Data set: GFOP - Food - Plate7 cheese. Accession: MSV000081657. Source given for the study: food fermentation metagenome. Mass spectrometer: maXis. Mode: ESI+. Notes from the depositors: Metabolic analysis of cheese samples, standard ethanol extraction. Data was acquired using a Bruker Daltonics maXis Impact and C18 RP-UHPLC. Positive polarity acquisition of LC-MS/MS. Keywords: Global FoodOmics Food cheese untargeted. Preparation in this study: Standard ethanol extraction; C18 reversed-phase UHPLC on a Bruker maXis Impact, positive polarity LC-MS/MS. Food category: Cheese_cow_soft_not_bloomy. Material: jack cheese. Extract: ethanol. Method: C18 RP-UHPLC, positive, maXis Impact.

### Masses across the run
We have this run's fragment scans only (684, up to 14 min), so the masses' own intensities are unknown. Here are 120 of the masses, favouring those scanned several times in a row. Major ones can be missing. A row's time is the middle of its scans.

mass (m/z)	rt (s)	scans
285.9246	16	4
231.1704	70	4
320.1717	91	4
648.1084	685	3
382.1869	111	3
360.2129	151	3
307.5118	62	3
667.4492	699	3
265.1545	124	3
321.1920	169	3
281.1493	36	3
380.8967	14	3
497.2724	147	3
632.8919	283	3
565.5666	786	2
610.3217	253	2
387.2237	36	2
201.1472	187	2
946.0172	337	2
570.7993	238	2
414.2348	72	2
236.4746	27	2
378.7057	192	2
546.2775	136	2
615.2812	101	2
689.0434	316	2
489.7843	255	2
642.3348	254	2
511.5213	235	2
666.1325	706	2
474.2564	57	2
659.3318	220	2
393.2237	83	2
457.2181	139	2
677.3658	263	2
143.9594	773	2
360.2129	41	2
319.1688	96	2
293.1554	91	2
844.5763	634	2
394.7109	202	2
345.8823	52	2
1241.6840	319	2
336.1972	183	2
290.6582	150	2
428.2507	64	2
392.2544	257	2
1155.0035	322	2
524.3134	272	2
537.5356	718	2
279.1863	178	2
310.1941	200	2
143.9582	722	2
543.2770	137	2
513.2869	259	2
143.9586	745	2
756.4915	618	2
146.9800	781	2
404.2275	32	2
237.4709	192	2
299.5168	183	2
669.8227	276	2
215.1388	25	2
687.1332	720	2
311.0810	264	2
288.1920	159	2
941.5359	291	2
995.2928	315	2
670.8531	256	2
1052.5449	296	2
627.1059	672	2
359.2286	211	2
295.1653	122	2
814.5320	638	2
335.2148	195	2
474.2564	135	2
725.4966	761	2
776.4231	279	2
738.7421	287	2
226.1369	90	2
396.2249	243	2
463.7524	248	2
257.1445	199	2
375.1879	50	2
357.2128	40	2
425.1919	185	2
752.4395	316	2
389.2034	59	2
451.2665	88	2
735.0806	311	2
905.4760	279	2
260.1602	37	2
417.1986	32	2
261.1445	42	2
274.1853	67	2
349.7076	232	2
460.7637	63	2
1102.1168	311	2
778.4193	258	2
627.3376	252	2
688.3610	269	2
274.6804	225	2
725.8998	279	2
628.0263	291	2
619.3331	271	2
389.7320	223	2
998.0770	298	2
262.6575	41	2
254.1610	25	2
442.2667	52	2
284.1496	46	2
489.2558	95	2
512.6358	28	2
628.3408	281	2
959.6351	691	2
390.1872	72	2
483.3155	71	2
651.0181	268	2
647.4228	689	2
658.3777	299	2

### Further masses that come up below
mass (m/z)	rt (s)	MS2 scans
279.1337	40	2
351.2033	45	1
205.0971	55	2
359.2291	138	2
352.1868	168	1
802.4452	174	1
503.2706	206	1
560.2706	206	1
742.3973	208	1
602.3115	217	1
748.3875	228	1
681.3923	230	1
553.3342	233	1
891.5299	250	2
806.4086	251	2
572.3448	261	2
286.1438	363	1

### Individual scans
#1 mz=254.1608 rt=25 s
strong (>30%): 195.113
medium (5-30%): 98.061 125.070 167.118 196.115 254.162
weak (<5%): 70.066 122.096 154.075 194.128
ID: [M+H]+ of C11H19N5O2; a weak lead is Verpacamide A, NC(N)=NCCCC1NC(=O)C2CCCN2C1=O or something close to it. Estimated probability 0.68.
Peaks: 254.162 precursor; 195.113 C10H15N2O2+ (loss of CH5N3); 167.118 C9H15N2O+ (loss of C2H5N3O); 125.070 C6H9N2O+ (loss of C5H11N3O); 98.061 C5H8NO+ (loss of C6H12N4O)

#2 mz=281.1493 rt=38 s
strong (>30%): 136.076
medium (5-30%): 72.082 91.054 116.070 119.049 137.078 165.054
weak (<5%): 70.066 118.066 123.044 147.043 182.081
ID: C14H20N2O4, [M+H]+: Tyrosyl-Valine or an isomer (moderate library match). C(N)(Cc1ccc(O)cc1)C(=O)NC(C(=O)O)C(C)C.
Peaks: 182.081 C9H12NO3+ (loss of C5H9NO); 165.054 C9H9O3+ (loss of C5H12N2O); 136.076 C8H10NO+ (loss of C6H11NO3); 119.049 C8H7O+ (loss of C6H14N2O3); 116.070 C5H10NO2+ (loss of C9H11NO2); 91.054 C7H7+ (loss of C7H14N2O4); 70.066 C4H8N+

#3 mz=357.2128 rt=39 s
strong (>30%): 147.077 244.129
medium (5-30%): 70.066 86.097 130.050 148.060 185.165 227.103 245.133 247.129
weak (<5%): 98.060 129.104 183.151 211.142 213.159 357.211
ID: [M+H]+ of C16H28N4O5; a weak lead is Ile-Pro-Gln, CCC(C)C(N)C(=O)N1CCCC1C(=O)NC(CCC(N)=O)C(=O)O or something close to it. Estimated probability 0.53.
Possible structures for C16H28N4O5 [M+H]+ (probability): Ile-Pro-Gln, CCC(C)C(N)C(=O)N1CCCC1C(=O)NC(CCC(N)=O)C(=O)O: 38%; Leu-Pro-Gln, CC(C)CC(N)C(=O)N1CCCC1C(=O)NC(CCC(N)=O)C(=O)O: 20%; none of these: 42%
Peaks: 357.211 precursor; 247.129 C10H19N2O5+ (loss of C6H10N2); 244.129 C10H18N3O4+ (loss of C6H11NO); 227.103 C10H15N2O4+ (loss of C6H14N2O); 185.165 C10H21N2O+ (loss of C6H8N2O4); 148.060 C5H10NO4+; 147.077 C5H11N2O3+; 130.050 C5H8NO3+; 86.097 C5H12N+

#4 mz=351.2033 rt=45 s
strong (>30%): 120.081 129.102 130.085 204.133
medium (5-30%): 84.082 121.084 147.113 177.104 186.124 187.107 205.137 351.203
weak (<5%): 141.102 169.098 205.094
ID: Likely phenylalanylglycyllysine, NCCCCC(NC(=O)CNC(=O)C(N)Cc1ccccc1)C(=O)O or a close isomer (C17H26N4O4, [M+H]+). Estimated probability 0.75. Class: Polypeptides.
Peaks: 351.203 precursor; 205.094 C6H13N4O4+ (loss of C11H14); 204.133 C8H18N3O3+ (loss of C9H9NO); 187.107 C8H15N2O3+ (loss of C9H12N2O); 186.124 C8H16N3O2+ (loss of C9H11NO2); 147.113 C6H15N2O2+; 130.085 C6H12NO2+; 120.081 C8H10N+

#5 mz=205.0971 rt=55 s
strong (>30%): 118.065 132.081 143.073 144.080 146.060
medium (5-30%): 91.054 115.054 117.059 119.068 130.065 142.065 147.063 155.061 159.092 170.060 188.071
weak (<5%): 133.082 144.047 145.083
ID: Level 2: Tryptophan | C11H12N2O2 | [M+H]+ | NC(Cc1c[nH]c2ccccc12)C(=O)O Regioisomers cannot be ruled out by MS2.
Peaks: 188.071 C11H10NO2+ (loss of NH3); 170.060 C11H8NO+ (loss of H2O + NH3); 159.092 C10H11N2+ tryptophan immonium; 146.060 C9H8NO+ (loss of C2H5NO); 144.080 C10H10N+ (loss of CH3NO2); 143.073 C10H9N+•; 142.065 C10H8N+ (loss of CH5NO2); 132.081 C9H10N+ (*Cc1c[nH]c2ccccc12); 130.065 C9H8N+ indolylmethyl (quinolinium); 118.065 C8H8N+ (*c1c[nH]c2ccccc12); 115.054 C9H7+ (loss of C2H6N2O2); 91.054 C7H7+ (loss of C4H6N2O2)

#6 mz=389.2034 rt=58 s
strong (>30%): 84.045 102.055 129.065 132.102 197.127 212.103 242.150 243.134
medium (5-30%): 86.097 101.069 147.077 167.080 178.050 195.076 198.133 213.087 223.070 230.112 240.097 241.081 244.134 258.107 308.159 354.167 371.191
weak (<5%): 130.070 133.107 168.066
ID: [M+H]+ of C16H28N4O7; a weak lead is Glu-Gln-Leu, CC(C)CC(NC(=O)C(CCC(N)=O)NC(=O)C(N)CCC(=O)O)C(=O)O or something close to it. Estimated probability 0.51.
Possible structures for C16H28N4O7 [M+H]+ (probability): Glu-Gln-Leu, CC(C)CC(NC(=O)C(CCC(N)=O)NC(=O)C(N)CCC(=O)O)C(=O)O: 24%; Glu-Gln-Ile, CCC(C)C(NC(=O)C(CCC(N)=O)NC(=O)C(N)CCC(=O)O)C(=O)O: 6%; Gln-Glu-Leu, CC(C)CC(NC(=O)C(CCC(=O)O)NC(=O)C(N)CCC(N)=O)C(=O)O: 3%; none of these: 67%
Peaks: 354.167 C16H24N3O6+ (loss of H2O + NH3); 243.134 C11H19N2O4+ (loss of C5H10N2O3); 242.150 C11H20N3O3+ (loss of C5H9NO4); 241.081 C10H13N2O5+ (loss of C6H16N2O2); 240.097 C10H14N3O4+ (loss of C6H15NO3); 213.087 C9H13N2O4+ (loss of C7H16N2O3); 212.103 C9H14N3O3+ (loss of C7H15NO4); 197.127 C10H17N2O2+ (loss of C6H12N2O5); 195.076 C9H11N2O3+ (loss of C7H18N2O4); 178.050 C9H8NO3+; 167.080 C8H11N2O2+; 147.077 C5H11N2O3+; 132.102 C6H14NO2+; 129.065 C5H9N2O2+; 102.055 C4H8NO2+; 86.097 C5H12N+; 84.045 C4H6NO+

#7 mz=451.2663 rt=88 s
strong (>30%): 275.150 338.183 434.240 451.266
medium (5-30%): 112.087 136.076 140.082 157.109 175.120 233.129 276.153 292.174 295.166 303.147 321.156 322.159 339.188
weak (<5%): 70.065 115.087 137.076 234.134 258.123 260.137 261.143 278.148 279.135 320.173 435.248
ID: [M+H]+ of C21H34N6O5; a weak lead is Arg-Tyr-Ile, CCC(C)C(NC(=O)C(Cc1ccc(O)cc1)NC(=O)C(N)CCCN=C(N)N)C(=O)O or something close to it. Estimated probability 0.52.
Peaks: 451.266 precursor; 434.240 C21H32N5O5+ (loss of NH3); 338.183 C15H24N5O4+ (loss of C6H11NO); 321.156 C15H21N4O4+ (loss of C6H14N2O); 295.166 C15H23N2O4+ (loss of C6H12N4O); 275.150 C14H19N4O2+ (loss of C7H16N2O3); 233.129 C13H17N2O2+; 157.109 C6H13N4O+; 140.082 C6H10N3O+; 136.076 C8H10NO+; 115.087 C5H11N2O+; 112.087 C5H10N3+; 70.065 C4H8N+

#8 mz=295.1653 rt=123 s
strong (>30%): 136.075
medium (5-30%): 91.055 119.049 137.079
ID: [M+H]+, C15H22N2O4, C(C)(C)CC(NC(=O)C(N)Cc1ccc(O)cc1)C(=O)O, H-Tyr-Leu-OH [level 2] The spectrum does not separate it from H-Tyr-Ile-OH (CCC(C)C(NC(=O)C(N)Cc1ccc(O)cc1)C(=O)O).
Peaks: 136.075 C8H10NO+ (loss of C7H13NO3); 119.049 C8H7O+ (loss of C7H16N2O3); 91.055 C7H7+

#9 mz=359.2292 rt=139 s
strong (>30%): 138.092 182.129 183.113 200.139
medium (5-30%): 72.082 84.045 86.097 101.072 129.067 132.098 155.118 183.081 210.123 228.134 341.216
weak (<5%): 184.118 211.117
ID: [M+H]+ of C16H30N4O5; a weak lead is Gln-Val-Leu, CC(C)CC(NC(=O)C(NC(=O)C(N)CCC(N)=O)C(C)C)C(=O)O or something close to it. Estimated probability 0.52. Class: Carboxylic acids and derivatives.
Possible structures for C16H30N4O5 [M+H]+ (probability): Gln-Val-Leu, CC(C)CC(NC(=O)C(NC(=O)C(N)CCC(N)=O)C(C)C)C(=O)O: 37%; Gln-Val-Ile, CCC(C)C(NC(=O)C(NC(=O)C(N)CCC(N)=O)C(C)C)C(=O)O: 11%; none of these: 52%
Peaks: 228.134 C10H18N3O3+ (loss of C6H13NO2); 210.123 C10H16N3O2+ (loss of C6H15NO3); 200.139 C9H18N3O2+ (loss of C7H13NO3); 183.113 C9H15N2O2+ (loss of C7H16N2O3); 183.081 C13H11O+; 182.129 C9H16N3O+ (loss of C7H15NO4); 155.118 C8H15N2O+; 138.092 C8H12NO+; 129.067 C5H9N2O2+; 86.097 C5H12N+; 84.045 C4H6NO+

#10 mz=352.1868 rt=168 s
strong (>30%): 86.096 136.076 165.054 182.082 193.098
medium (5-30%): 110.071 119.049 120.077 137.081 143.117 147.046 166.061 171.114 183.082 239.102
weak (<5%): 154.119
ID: [M+H]+ of C17H25N3O5; a weak lead is Leu-Gly-Tyr, CC(C)CC(N)C(=O)NCC(=O)NC(Cc1ccc(O)cc1)C(=O)O or something close to it. Estimated probability 0.51.
Peaks: 239.102 C11H15N2O4+ (loss of C6H11NO); 193.098 C10H13N2O2+ (loss of C7H13NO3); 182.082 C9H12NO3+ (loss of C8H14N2O2); 165.054 C9H9O3+ (loss of C8H17N3O2); 143.117 C7H15N2O+; 136.076 C8H10NO+; 120.077 C3H10N3O2+; 119.049 C8H7O+; 110.071 C5H8N3+; 86.096 C5H12N+

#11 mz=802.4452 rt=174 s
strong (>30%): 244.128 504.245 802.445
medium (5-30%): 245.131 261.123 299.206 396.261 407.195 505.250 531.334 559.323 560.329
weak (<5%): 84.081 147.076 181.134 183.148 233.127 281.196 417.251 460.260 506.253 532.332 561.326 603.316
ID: [M+H]+ of C38H59N9O10; a weak lead is CC(NC(=O)C(N)CCCCN)C(=O)NC(C(=O)N1CCCC1C(=O)NC(Cc1ccc(O)cc1)C(=O)N1CCCC1C(=O)NC(CCC(N)=O)C(=O)O)C(C)C or something close to it. Estimated probability 0.52.
Peaks: 802.445 precursor; 504.245 C24H34N5O7+; 299.206 C12H25N7O2+•; 281.196 C13H29O6+; 261.123 C14H17N2O3+; 244.128 C10H18N3O4+; 147.076 C5H11N2O3+

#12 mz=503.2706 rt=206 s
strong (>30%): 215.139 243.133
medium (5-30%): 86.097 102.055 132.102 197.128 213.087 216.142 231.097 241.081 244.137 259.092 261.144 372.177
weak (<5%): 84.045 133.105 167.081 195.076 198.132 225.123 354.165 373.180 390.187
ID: [M+H]+ of C22H38N4O9; a weak lead is CC(C)CC(N)C(=O)NC(CCC(=O)O)C(=O)NC(CCC(=O)O)C(=O)NC(CC(C)C)C(=O)O or something close to it. Estimated probability 0.52. Class: Polypeptides.
Possible structures for C22H38N4O9 [M+H]+ (probability): CC(C)CC(N)C(=O)NC(CCC(=O)O)C(=O)NC(CCC(=O)O)C(=O)NC(CC(C)C)C(=O)O: 34%; none of these: 66%
Peaks: 372.177 C16H26N3O7+ (loss of C6H13NO2); 261.144 C11H21N2O5+; 259.092 C10H15N2O6+; 243.133 C11H19N2O4+; 241.081 C10H13N2O5+; 231.097 C9H15N2O5+; 215.139 C10H19N2O3+; 213.087 C9H13N2O4+; 197.128 C10H17N2O2+; 195.076 C9H11N2O3+; 132.102 C6H14NO2+; 102.055 C4H8NO2+; 86.097 C5H12N+

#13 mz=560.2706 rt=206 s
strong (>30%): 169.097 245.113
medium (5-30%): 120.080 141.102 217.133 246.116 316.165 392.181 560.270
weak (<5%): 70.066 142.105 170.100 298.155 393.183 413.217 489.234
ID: Likely CC(N)C(=O)N1CCCC1C(=O)NC(Cc1ccccc1)C(=O)N1CCCC1C(=O)NC(CCC(=O)O)C(=O)O or a close isomer (C27H37N5O8, [M+H]+). Estimated probability 0.78. Class: Polypeptides.
Peaks: 560.270 precursor; 392.181 C19H26N3O6+ (loss of C8H12N2O2); 316.165 C17H22N3O3+; 245.113 C10H17N2O5+; 217.133 C13H17N2O+; 169.097 C8H13N2O2+; 141.102 C7H13N2O+; 120.080 C8H10N+

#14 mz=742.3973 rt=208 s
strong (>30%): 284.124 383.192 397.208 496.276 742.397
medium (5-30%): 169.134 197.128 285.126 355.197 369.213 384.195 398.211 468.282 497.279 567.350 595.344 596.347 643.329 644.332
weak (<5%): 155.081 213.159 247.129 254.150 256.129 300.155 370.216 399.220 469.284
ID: [M+H]+ of C33H55N7O12; a weak lead is CCC(C)C(NC(=O)C(CCC(=O)O)NC(=O)CNC(=O)C1CCCN1C(=O)C(N)C(C)C)C(=O)NC(C(=O)NC(CCC(=O)O)C(=O)O)C(C)C or something close to it. Estimated probability 0.62.
Peaks: 742.397 precursor; 643.329 C28H47N6O11+ (loss of C5H9NO); 468.282 C22H38N5O6+; 399.220 C13H31N6O8+; 397.208 C18H29N4O6+; 369.213 C17H29N4O5+; 300.155 C13H22N3O5+; 284.124 C12H18N3O5+; 256.129 C11H18N3O4+; 254.150 C12H20N3O3+; 247.129 C10H19N2O5+; 213.159 C11H21N2O2+; 197.128 C10H17N2O2+; 169.134 C9H17N2O+; 155.081 C7H11N2O2+

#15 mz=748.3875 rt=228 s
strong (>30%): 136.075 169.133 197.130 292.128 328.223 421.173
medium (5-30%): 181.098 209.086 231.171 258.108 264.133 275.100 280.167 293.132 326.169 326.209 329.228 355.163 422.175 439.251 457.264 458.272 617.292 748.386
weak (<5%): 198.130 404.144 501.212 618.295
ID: [M+H]+ of C35H53N7O11; a weak lead is CC(C)CC(NC(=O)C(NC(=O)C1CCCN1C(=O)C(CCC(=O)O)NC(=O)C(CCC(N)=O)NC(=O)C(N)Cc1ccc(O)cc1)C(C)C)C(=O)O or something close to it. Estimated probability 0.51.
Peaks: 748.386 precursor; 617.292 C29H41N6O9+ (loss of C6H13NO2); 501.212 C27H33O9+; 439.251 C16H35N6O8+; 404.144 C31H18N+; 328.223 C16H30N3O4+; 326.209 C17H24N7+; 292.128 C12H16N6O3+•; 280.167 C16H24O4+•; 258.108 C10H16N3O5+; 231.171 C11H23N2O3+; 169.133 C9H17N2O+; 136.075 C8H10NO+

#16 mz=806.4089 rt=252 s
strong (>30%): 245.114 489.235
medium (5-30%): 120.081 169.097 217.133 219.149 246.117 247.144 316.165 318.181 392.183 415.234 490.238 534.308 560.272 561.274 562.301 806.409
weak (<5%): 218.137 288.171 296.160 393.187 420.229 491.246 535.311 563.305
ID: [M+H]+ of C41H55N7O10; a weak lead is CC(NC(=O)C(NC(=O)C(N)Cc1ccccc1)C(C)C)C(=O)N1CCCC1C(=O)NC(Cc1ccccc1)C(=O)N1CCCC1C(=O)NC(CCC(=O)O)C(=O)O or something close to it. Estimated probability 0.60. Class: Carboxylic acids and derivatives.
Peaks: 806.409 precursor; 560.272 C27H38N5O8+; 489.235 C24H33N4O7+; 415.234 C22H31N4O4+; 392.183 C20H22N7O2+; 318.181 C17H24N3O3+; 316.165 C17H22N3O3+; 247.144 C14H19N2O2+; 219.149 C13H19N2O+; 217.133 C13H17N2O+; 169.097 C8H13N2O2+; 120.081 C8H10N+

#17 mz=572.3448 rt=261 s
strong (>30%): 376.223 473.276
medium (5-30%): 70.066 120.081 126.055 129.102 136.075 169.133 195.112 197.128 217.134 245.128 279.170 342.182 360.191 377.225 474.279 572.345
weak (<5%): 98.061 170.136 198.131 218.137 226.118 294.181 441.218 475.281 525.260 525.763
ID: [M+H]+ of C30H45N5O6; a weak lead is CC(C)CC(NC(=O)C(Cc1ccccc1)NC(=O)C1CCCN1C(=O)C1CCCN1C(=O)C(N)C(C)C)C(=O)O or something close to it. Estimated probability 0.54.
Peaks: 572.345 precursor; 473.276 C25H37N4O5+ (loss of C5H9NO); 376.223 C20H30N3O4+ (loss of C10H16N2O2); 360.191 C19H26N3O4+; 342.182 C19H24N3O3+; 279.170 C15H23N2O3+; 245.128 C14H17N2O2+; 217.134 C13H17N2O+; 197.128 C10H17N2O2+; 195.112 C10H15N2O2+; 169.133 C9H17N2O+; 136.075 C8H10NO+; 126.055 C6H8NO2+; 120.081 C8H10N+; 98.061 C5H8NO+

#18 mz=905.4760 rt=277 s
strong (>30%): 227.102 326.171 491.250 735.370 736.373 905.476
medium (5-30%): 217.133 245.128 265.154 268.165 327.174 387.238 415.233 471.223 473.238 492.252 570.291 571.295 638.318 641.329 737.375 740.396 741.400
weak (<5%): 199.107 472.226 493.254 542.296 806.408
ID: Likely CC(NC(=O)C(N)C(C)C)C(=O)N1CCCC1C(=O)NC(Cc1ccccc1)C(=O)N1CCCC1C(=O)NC(CCC(=O)O)C(=O)NC(C(=O)NC(Cc1ccccc1)C(=O)O)C(C)C or a close isomer (C46H64N8O11, [M+H]+). Estimated probability 0.78.
Peaks: 905.476 precursor; 806.408 C41H56N7O10+ (loss of C5H9NO); 740.396 C37H54N7O9+ (loss of C9H11NO2); 735.370 C38H51N6O9+ (loss of C8H14N2O2); 641.329 C32H45N6O8+; 638.318 C33H44N5O8+; 326.171 C15H24N3O5+; 268.165 C13H22N3O3+; 265.154 C14H21N2O3+; 245.128 C14H17N2O2+; 227.102 C10H15N2O4+; 217.133 C13H17N2O+; 199.107 C9H15N2O3+

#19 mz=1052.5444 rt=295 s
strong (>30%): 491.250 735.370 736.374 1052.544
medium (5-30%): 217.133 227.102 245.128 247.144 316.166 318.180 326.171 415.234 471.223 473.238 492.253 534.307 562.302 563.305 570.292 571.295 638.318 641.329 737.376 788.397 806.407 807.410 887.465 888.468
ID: [M+H]+ of C55H73N9O12; a weak lead is CC(NC(=O)C(NC(=O)C(N)Cc1ccccc1)C(C)C)C(=O)N1CCCC1C(=O)NC(Cc1ccccc1)C(=O)N1CCCC1C(=O)NC(CCC(=O)O)C(=O)NC(C(=O)NC(Cc1ccccc1)C(=O)O)C(C)C or something close to it. Estimated probability 0.67.
Peaks: 1052.544 precursor; 887.465 C46H63N8O10+ (loss of C9H11NO2); 735.370 C38H51N6O9+; 326.171 C15H24N3O5+; 318.180 C17H24N3O3+; 316.166 C17H22N3O3+; 247.144 C14H19N2O2+; 245.128 C14H17N2O2+; 227.102 C10H15N2O4+; 217.133 C13H17N2O+

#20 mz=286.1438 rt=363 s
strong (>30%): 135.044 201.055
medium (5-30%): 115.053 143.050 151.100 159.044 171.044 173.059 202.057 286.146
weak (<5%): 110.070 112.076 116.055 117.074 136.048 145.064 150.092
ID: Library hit: Piperine; C17H19NO3; [M+H]+; O=C(C=CC=Cc1ccc2c(c1)OCO2)N1CCCCC1. Regioisomers cannot be ruled out by MS2.
Peaks: 286.146 precursor; 201.055 C12H9O3+ (*C(=O)C=CC=Cc1ccc2c(c1)OCO2); 171.044 C11H7O2+ (loss of C6H13NO); 159.044 C10H7O2+ (loss of C7H13NO); 143.050 C10H7O+ (loss of C7H13NO2); 135.044 C8H7O2+ (loss of C9H13NO)

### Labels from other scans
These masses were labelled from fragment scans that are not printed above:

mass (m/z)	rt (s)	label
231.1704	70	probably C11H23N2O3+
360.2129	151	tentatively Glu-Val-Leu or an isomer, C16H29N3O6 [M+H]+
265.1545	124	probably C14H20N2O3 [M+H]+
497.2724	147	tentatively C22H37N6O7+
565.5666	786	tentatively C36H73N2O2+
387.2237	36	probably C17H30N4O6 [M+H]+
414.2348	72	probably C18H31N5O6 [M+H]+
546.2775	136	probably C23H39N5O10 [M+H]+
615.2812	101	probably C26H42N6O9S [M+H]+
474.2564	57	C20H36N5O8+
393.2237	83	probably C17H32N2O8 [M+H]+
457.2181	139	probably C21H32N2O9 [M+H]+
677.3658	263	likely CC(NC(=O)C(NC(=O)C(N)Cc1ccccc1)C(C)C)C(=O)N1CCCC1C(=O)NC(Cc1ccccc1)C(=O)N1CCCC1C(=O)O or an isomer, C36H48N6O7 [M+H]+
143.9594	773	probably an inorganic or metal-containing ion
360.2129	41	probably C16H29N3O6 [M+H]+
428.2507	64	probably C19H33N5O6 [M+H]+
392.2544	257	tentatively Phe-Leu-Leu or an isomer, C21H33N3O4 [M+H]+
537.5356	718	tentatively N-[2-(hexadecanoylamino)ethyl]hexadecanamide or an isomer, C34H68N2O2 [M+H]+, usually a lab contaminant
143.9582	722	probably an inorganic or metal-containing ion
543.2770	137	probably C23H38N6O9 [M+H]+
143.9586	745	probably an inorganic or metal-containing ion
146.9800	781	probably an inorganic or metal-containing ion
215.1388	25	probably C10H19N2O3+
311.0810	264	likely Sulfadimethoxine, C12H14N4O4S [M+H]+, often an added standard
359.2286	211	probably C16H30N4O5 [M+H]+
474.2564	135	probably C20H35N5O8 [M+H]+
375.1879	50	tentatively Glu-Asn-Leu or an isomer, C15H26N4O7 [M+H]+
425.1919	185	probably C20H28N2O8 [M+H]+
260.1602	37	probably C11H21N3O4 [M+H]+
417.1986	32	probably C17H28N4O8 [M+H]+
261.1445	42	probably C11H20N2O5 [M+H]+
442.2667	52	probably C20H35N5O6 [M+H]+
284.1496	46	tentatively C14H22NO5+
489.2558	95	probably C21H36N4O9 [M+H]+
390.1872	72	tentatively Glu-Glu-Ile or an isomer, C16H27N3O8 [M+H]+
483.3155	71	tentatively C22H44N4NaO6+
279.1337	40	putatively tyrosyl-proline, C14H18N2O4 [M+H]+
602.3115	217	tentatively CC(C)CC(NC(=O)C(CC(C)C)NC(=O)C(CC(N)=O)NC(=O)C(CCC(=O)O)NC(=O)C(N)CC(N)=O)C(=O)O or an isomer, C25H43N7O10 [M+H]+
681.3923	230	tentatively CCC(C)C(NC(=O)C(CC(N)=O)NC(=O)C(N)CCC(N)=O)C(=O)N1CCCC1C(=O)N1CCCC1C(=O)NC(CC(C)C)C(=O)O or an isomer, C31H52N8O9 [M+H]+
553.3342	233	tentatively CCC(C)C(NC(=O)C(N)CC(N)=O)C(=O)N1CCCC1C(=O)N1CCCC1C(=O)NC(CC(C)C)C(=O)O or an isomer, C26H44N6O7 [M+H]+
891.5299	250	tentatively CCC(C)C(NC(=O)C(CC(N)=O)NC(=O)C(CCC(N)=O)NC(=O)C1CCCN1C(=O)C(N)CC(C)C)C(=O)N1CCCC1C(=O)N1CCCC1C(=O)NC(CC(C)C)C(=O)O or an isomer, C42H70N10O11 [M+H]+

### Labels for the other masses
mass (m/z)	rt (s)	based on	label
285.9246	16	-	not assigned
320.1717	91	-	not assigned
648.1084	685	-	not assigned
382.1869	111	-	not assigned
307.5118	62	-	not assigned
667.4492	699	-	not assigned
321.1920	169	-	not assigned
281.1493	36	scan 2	tentatively Tyrosyl-Valine or an isomer, C14H20N2O4 [M+H]+
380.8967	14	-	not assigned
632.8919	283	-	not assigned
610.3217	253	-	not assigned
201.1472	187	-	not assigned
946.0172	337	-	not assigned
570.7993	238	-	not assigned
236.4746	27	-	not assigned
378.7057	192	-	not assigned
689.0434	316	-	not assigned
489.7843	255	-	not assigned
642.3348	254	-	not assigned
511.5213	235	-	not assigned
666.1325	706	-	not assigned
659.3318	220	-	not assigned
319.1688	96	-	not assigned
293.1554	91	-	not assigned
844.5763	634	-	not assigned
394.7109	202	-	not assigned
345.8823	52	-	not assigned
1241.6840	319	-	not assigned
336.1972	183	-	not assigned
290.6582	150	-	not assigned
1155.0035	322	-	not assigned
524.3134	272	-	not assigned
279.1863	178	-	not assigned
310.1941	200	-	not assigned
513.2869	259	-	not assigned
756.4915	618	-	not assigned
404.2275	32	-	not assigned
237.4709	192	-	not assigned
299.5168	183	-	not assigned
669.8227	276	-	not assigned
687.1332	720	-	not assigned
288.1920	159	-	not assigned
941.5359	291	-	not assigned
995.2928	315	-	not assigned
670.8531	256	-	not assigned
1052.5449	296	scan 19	tentatively CC(NC(=O)C(NC(=O)C(N)Cc1ccccc1)C(C)C)C(=O)N1CCCC1C(=O)NC(Cc1ccccc1)C(=O)N1CCCC1C(=O)NC(CCC(=O)O)C(=O)NC(C(=O)NC(Cc1ccccc1)C(=O)O)C(C)C or an isomer, C55H73N9O12 [M+H]+
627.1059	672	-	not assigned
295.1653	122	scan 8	putatively H-Tyr-Leu-OH or an isomer, C15H22N2O4 [M+H]+
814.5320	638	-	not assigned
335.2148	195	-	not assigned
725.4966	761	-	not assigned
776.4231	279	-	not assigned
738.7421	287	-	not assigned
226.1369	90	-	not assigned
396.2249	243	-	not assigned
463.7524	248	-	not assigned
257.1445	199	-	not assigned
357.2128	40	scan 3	tentatively Ile-Pro-Gln or an isomer, C16H28N4O5 [M+H]+
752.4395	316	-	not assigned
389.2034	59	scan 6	tentatively Glu-Gln-Leu or an isomer, C16H28N4O7 [M+H]+
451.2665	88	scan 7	tentatively Arg-Tyr-Ile or an isomer, C21H34N6O5 [M+H]+
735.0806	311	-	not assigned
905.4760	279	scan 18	likely CC(NC(=O)C(N)C(C)C)C(=O)N1CCCC1C(=O)NC(Cc1ccccc1)C(=O)N1CCCC1C(=O)NC(CCC(=O)O)C(=O)NC(C(=O)NC(Cc1ccccc1)C(=O)O)C(C)C or an isomer, C46H64N8O11 [M+H]+
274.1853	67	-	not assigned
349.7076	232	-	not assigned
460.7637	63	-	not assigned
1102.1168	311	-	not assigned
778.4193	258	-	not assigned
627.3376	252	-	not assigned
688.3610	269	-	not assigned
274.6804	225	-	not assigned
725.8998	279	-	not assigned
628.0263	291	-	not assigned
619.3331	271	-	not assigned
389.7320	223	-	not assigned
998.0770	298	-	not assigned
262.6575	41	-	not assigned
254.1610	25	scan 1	tentatively Verpacamide A or an isomer, C11H19N5O2 [M+H]+
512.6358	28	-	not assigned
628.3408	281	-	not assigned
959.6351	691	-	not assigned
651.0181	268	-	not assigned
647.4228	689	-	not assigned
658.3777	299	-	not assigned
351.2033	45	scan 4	likely phenylalanylglycyllysine or an isomer, C17H26N4O4 [M+H]+
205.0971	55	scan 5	putatively Tryptophan, C11H12N2O2 [M+H]+
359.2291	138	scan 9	tentatively Gln-Val-Leu or an isomer, C16H30N4O5 [M+H]+
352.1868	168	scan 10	tentatively Leu-Gly-Tyr or an isomer, C17H25N3O5 [M+H]+
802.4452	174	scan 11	tentatively CC(NC(=O)C(N)CCCCN)C(=O)NC(C(=O)N1CCCC1C(=O)NC(Cc1ccc(O)cc1)C(=O)N1CCCC1C(=O)NC(CCC(N)=O)C(=O)O)C(C)C or an isomer, C38H59N9O10 [M+H]+
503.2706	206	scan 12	tentatively CC(C)CC(N)C(=O)NC(CCC(=O)O)C(=O)NC(CCC(=O)O)C(=O)NC(CC(C)C)C(=O)O or an isomer, C22H38N4O9 [M+H]+
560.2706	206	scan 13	likely CC(N)C(=O)N1CCCC1C(=O)NC(Cc1ccccc1)C(=O)N1CCCC1C(=O)NC(CCC(=O)O)C(=O)O or an isomer, C27H37N5O8 [M+H]+
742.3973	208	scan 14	tentatively CCC(C)C(NC(=O)C(CCC(=O)O)NC(=O)CNC(=O)C1CCCN1C(=O)C(N)C(C)C)C(=O)NC(C(=O)NC(CCC(=O)O)C(=O)O)C(C)C or an isomer, C33H55N7O12 [M+H]+
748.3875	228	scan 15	tentatively CC(C)CC(NC(=O)C(NC(=O)C1CCCN1C(=O)C(CCC(=O)O)NC(=O)C(CCC(N)=O)NC(=O)C(N)Cc1ccc(O)cc1)C(C)C)C(=O)O or an isomer, C35H53N7O11 [M+H]+
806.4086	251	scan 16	tentatively CC(NC(=O)C(NC(=O)C(N)Cc1ccccc1)C(C)C)C(=O)N1CCCC1C(=O)NC(Cc1ccccc1)C(=O)N1CCCC1C(=O)NC(CCC(=O)O)C(=O)O or an isomer, C41H55N7O10 [M+H]+
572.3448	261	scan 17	tentatively CC(C)CC(NC(=O)C(Cc1ccccc1)NC(=O)C1CCCN1C(=O)C1CCCN1C(=O)C(N)C(C)C)C(=O)O or an isomer, C30H45N5O6 [M+H]+
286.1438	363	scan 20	putatively Piperine, C17H19NO3 [M+H]+

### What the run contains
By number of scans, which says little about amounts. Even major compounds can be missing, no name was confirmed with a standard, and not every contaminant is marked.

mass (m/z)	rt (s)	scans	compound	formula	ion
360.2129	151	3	tentatively Glu-Val-Leu or an isomer	C16H29N3O6	[M+H]+
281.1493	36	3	tentatively Tyrosyl-Valine or an isomer	C14H20N2O4	[M+H]+
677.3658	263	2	likely CC(NC(=O)C(NC(=O)C(N)Cc1ccccc1)C(C)C)C(=O)N1CCCC1C(=O)NC(Cc1ccccc1)C(=O)N1CCCC1C(=O)O or an isomer	C36H48N6O7	[M+H]+
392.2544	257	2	tentatively Phe-Leu-Leu or an isomer	C21H33N3O4	[M+H]+
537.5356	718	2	tentatively N-[2-(hexadecanoylamino)ethyl]hexadecanamide or an isomer, usually a lab contaminant	C34H68N2O2	[M+H]+
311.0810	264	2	likely Sulfadimethoxine, often an added standard	C12H14N4O4S	[M+H]+
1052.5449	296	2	tentatively CC(NC(=O)C(NC(=O)C(N)Cc1ccccc1)C(C)C)C(=O)N1CCCC1C(=O)NC(Cc1ccccc1)C(=O)N1CCCC1C(=O)NC(CCC(=O)O)C(=O)NC(C(=O)NC(Cc1ccccc1)C(=O)O)C(C)C or an isomer	C55H73N9O12	[M+H]+
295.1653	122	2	putatively H-Tyr-Leu-OH or an isomer	C15H22N2O4	[M+H]+
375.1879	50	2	tentatively Glu-Asn-Leu or an isomer	C15H26N4O7	[M+H]+
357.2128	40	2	tentatively Ile-Pro-Gln or an isomer	C16H28N4O5	[M+H]+
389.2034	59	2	tentatively Glu-Gln-Leu or an isomer	C16H28N4O7	[M+H]+
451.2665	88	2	tentatively Arg-Tyr-Ile or an isomer	C21H34N6O5	[M+H]+
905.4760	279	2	likely CC(NC(=O)C(N)C(C)C)C(=O)N1CCCC1C(=O)NC(Cc1ccccc1)C(=O)N1CCCC1C(=O)NC(CCC(=O)O)C(=O)NC(C(=O)NC(Cc1ccccc1)C(=O)O)C(C)C or an isomer	C46H64N8O11	[M+H]+
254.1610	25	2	tentatively Verpacamide A or an isomer	C11H19N5O2	[M+H]+
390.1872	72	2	tentatively Glu-Glu-Ile or an isomer	C16H27N3O8	[M+H]+
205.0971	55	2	putatively Tryptophan	C11H12N2O2	[M+H]+
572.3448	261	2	tentatively CC(C)CC(NC(=O)C(Cc1ccccc1)NC(=O)C1CCCN1C(=O)C1CCCN1C(=O)C(N)C(C)C)C(=O)O or an isomer	C30H45N5O6	[M+H]+
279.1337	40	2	putatively tyrosyl-proline	C14H18N2O4	[M+H]+
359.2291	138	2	tentatively Gln-Val-Leu or an isomer	C16H30N4O5	[M+H]+
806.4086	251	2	tentatively CC(NC(=O)C(NC(=O)C(N)Cc1ccccc1)C(C)C)C(=O)N1CCCC1C(=O)NC(Cc1ccccc1)C(=O)N1CCCC1C(=O)NC(CCC(=O)O)C(=O)O or an isomer	C41H55N7O10	[M+H]+
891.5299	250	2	tentatively CCC(C)C(NC(=O)C(CC(N)=O)NC(=O)C(CCC(N)=O)NC(=O)C1CCCN1C(=O)C(N)CC(C)C)C(=O)N1CCCC1C(=O)N1CCCC1C(=O)NC(CC(C)C)C(=O)O or an isomer	C42H70N10O11	[M+H]+
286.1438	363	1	putatively Piperine	C17H19NO3	[M+H]+
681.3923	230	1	tentatively CCC(C)C(NC(=O)C(CC(N)=O)NC(=O)C(N)CCC(N)=O)C(=O)N1CCCC1C(=O)N1CCCC1C(=O)NC(CC(C)C)C(=O)O or an isomer	C31H52N8O9	[M+H]+
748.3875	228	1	tentatively CC(C)CC(NC(=O)C(NC(=O)C1CCCN1C(=O)C(CCC(=O)O)NC(=O)C(CCC(N)=O)NC(=O)C(N)Cc1ccc(O)cc1)C(C)C)C(=O)O or an isomer	C35H53N7O11	[M+H]+
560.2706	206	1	likely CC(N)C(=O)N1CCCC1C(=O)NC(Cc1ccccc1)C(=O)N1CCCC1C(=O)NC(CCC(=O)O)C(=O)O or an isomer	C27H37N5O8	[M+H]+
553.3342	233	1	tentatively CCC(C)C(NC(=O)C(N)CC(N)=O)C(=O)N1CCCC1C(=O)N1CCCC1C(=O)NC(CC(C)C)C(=O)O or an isomer	C26H44N6O7	[M+H]+
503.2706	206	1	tentatively CC(C)CC(N)C(=O)NC(CCC(=O)O)C(=O)NC(CCC(=O)O)C(=O)NC(CC(C)C)C(=O)O or an isomer	C22H38N4O9	[M+H]+
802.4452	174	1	tentatively CC(NC(=O)C(N)CCCCN)C(=O)NC(C(=O)N1CCCC1C(=O)NC(Cc1ccc(O)cc1)C(=O)N1CCCC1C(=O)NC(CCC(N)=O)C(=O)O)C(C)C or an isomer	C38H59N9O10	[M+H]+
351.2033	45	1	likely phenylalanylglycyllysine or an isomer	C17H26N4O4	[M+H]+
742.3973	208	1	tentatively CCC(C)C(NC(=O)C(CCC(=O)O)NC(=O)CNC(=O)C1CCCN1C(=O)C(N)C(C)C)C(=O)NC(C(=O)NC(CCC(=O)O)C(=O)O)C(C)C or an isomer	C33H55N7O12	[M+H]+
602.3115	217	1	tentatively CC(C)CC(NC(=O)C(CC(C)C)NC(=O)C(CC(N)=O)NC(=O)C(CCC(=O)O)NC(=O)C(N)CC(N)=O)C(=O)O or an isomer	C25H43N7O10	[M+H]+
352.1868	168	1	tentatively Leu-Gly-Tyr or an isomer	C17H25N3O5	[M+H]+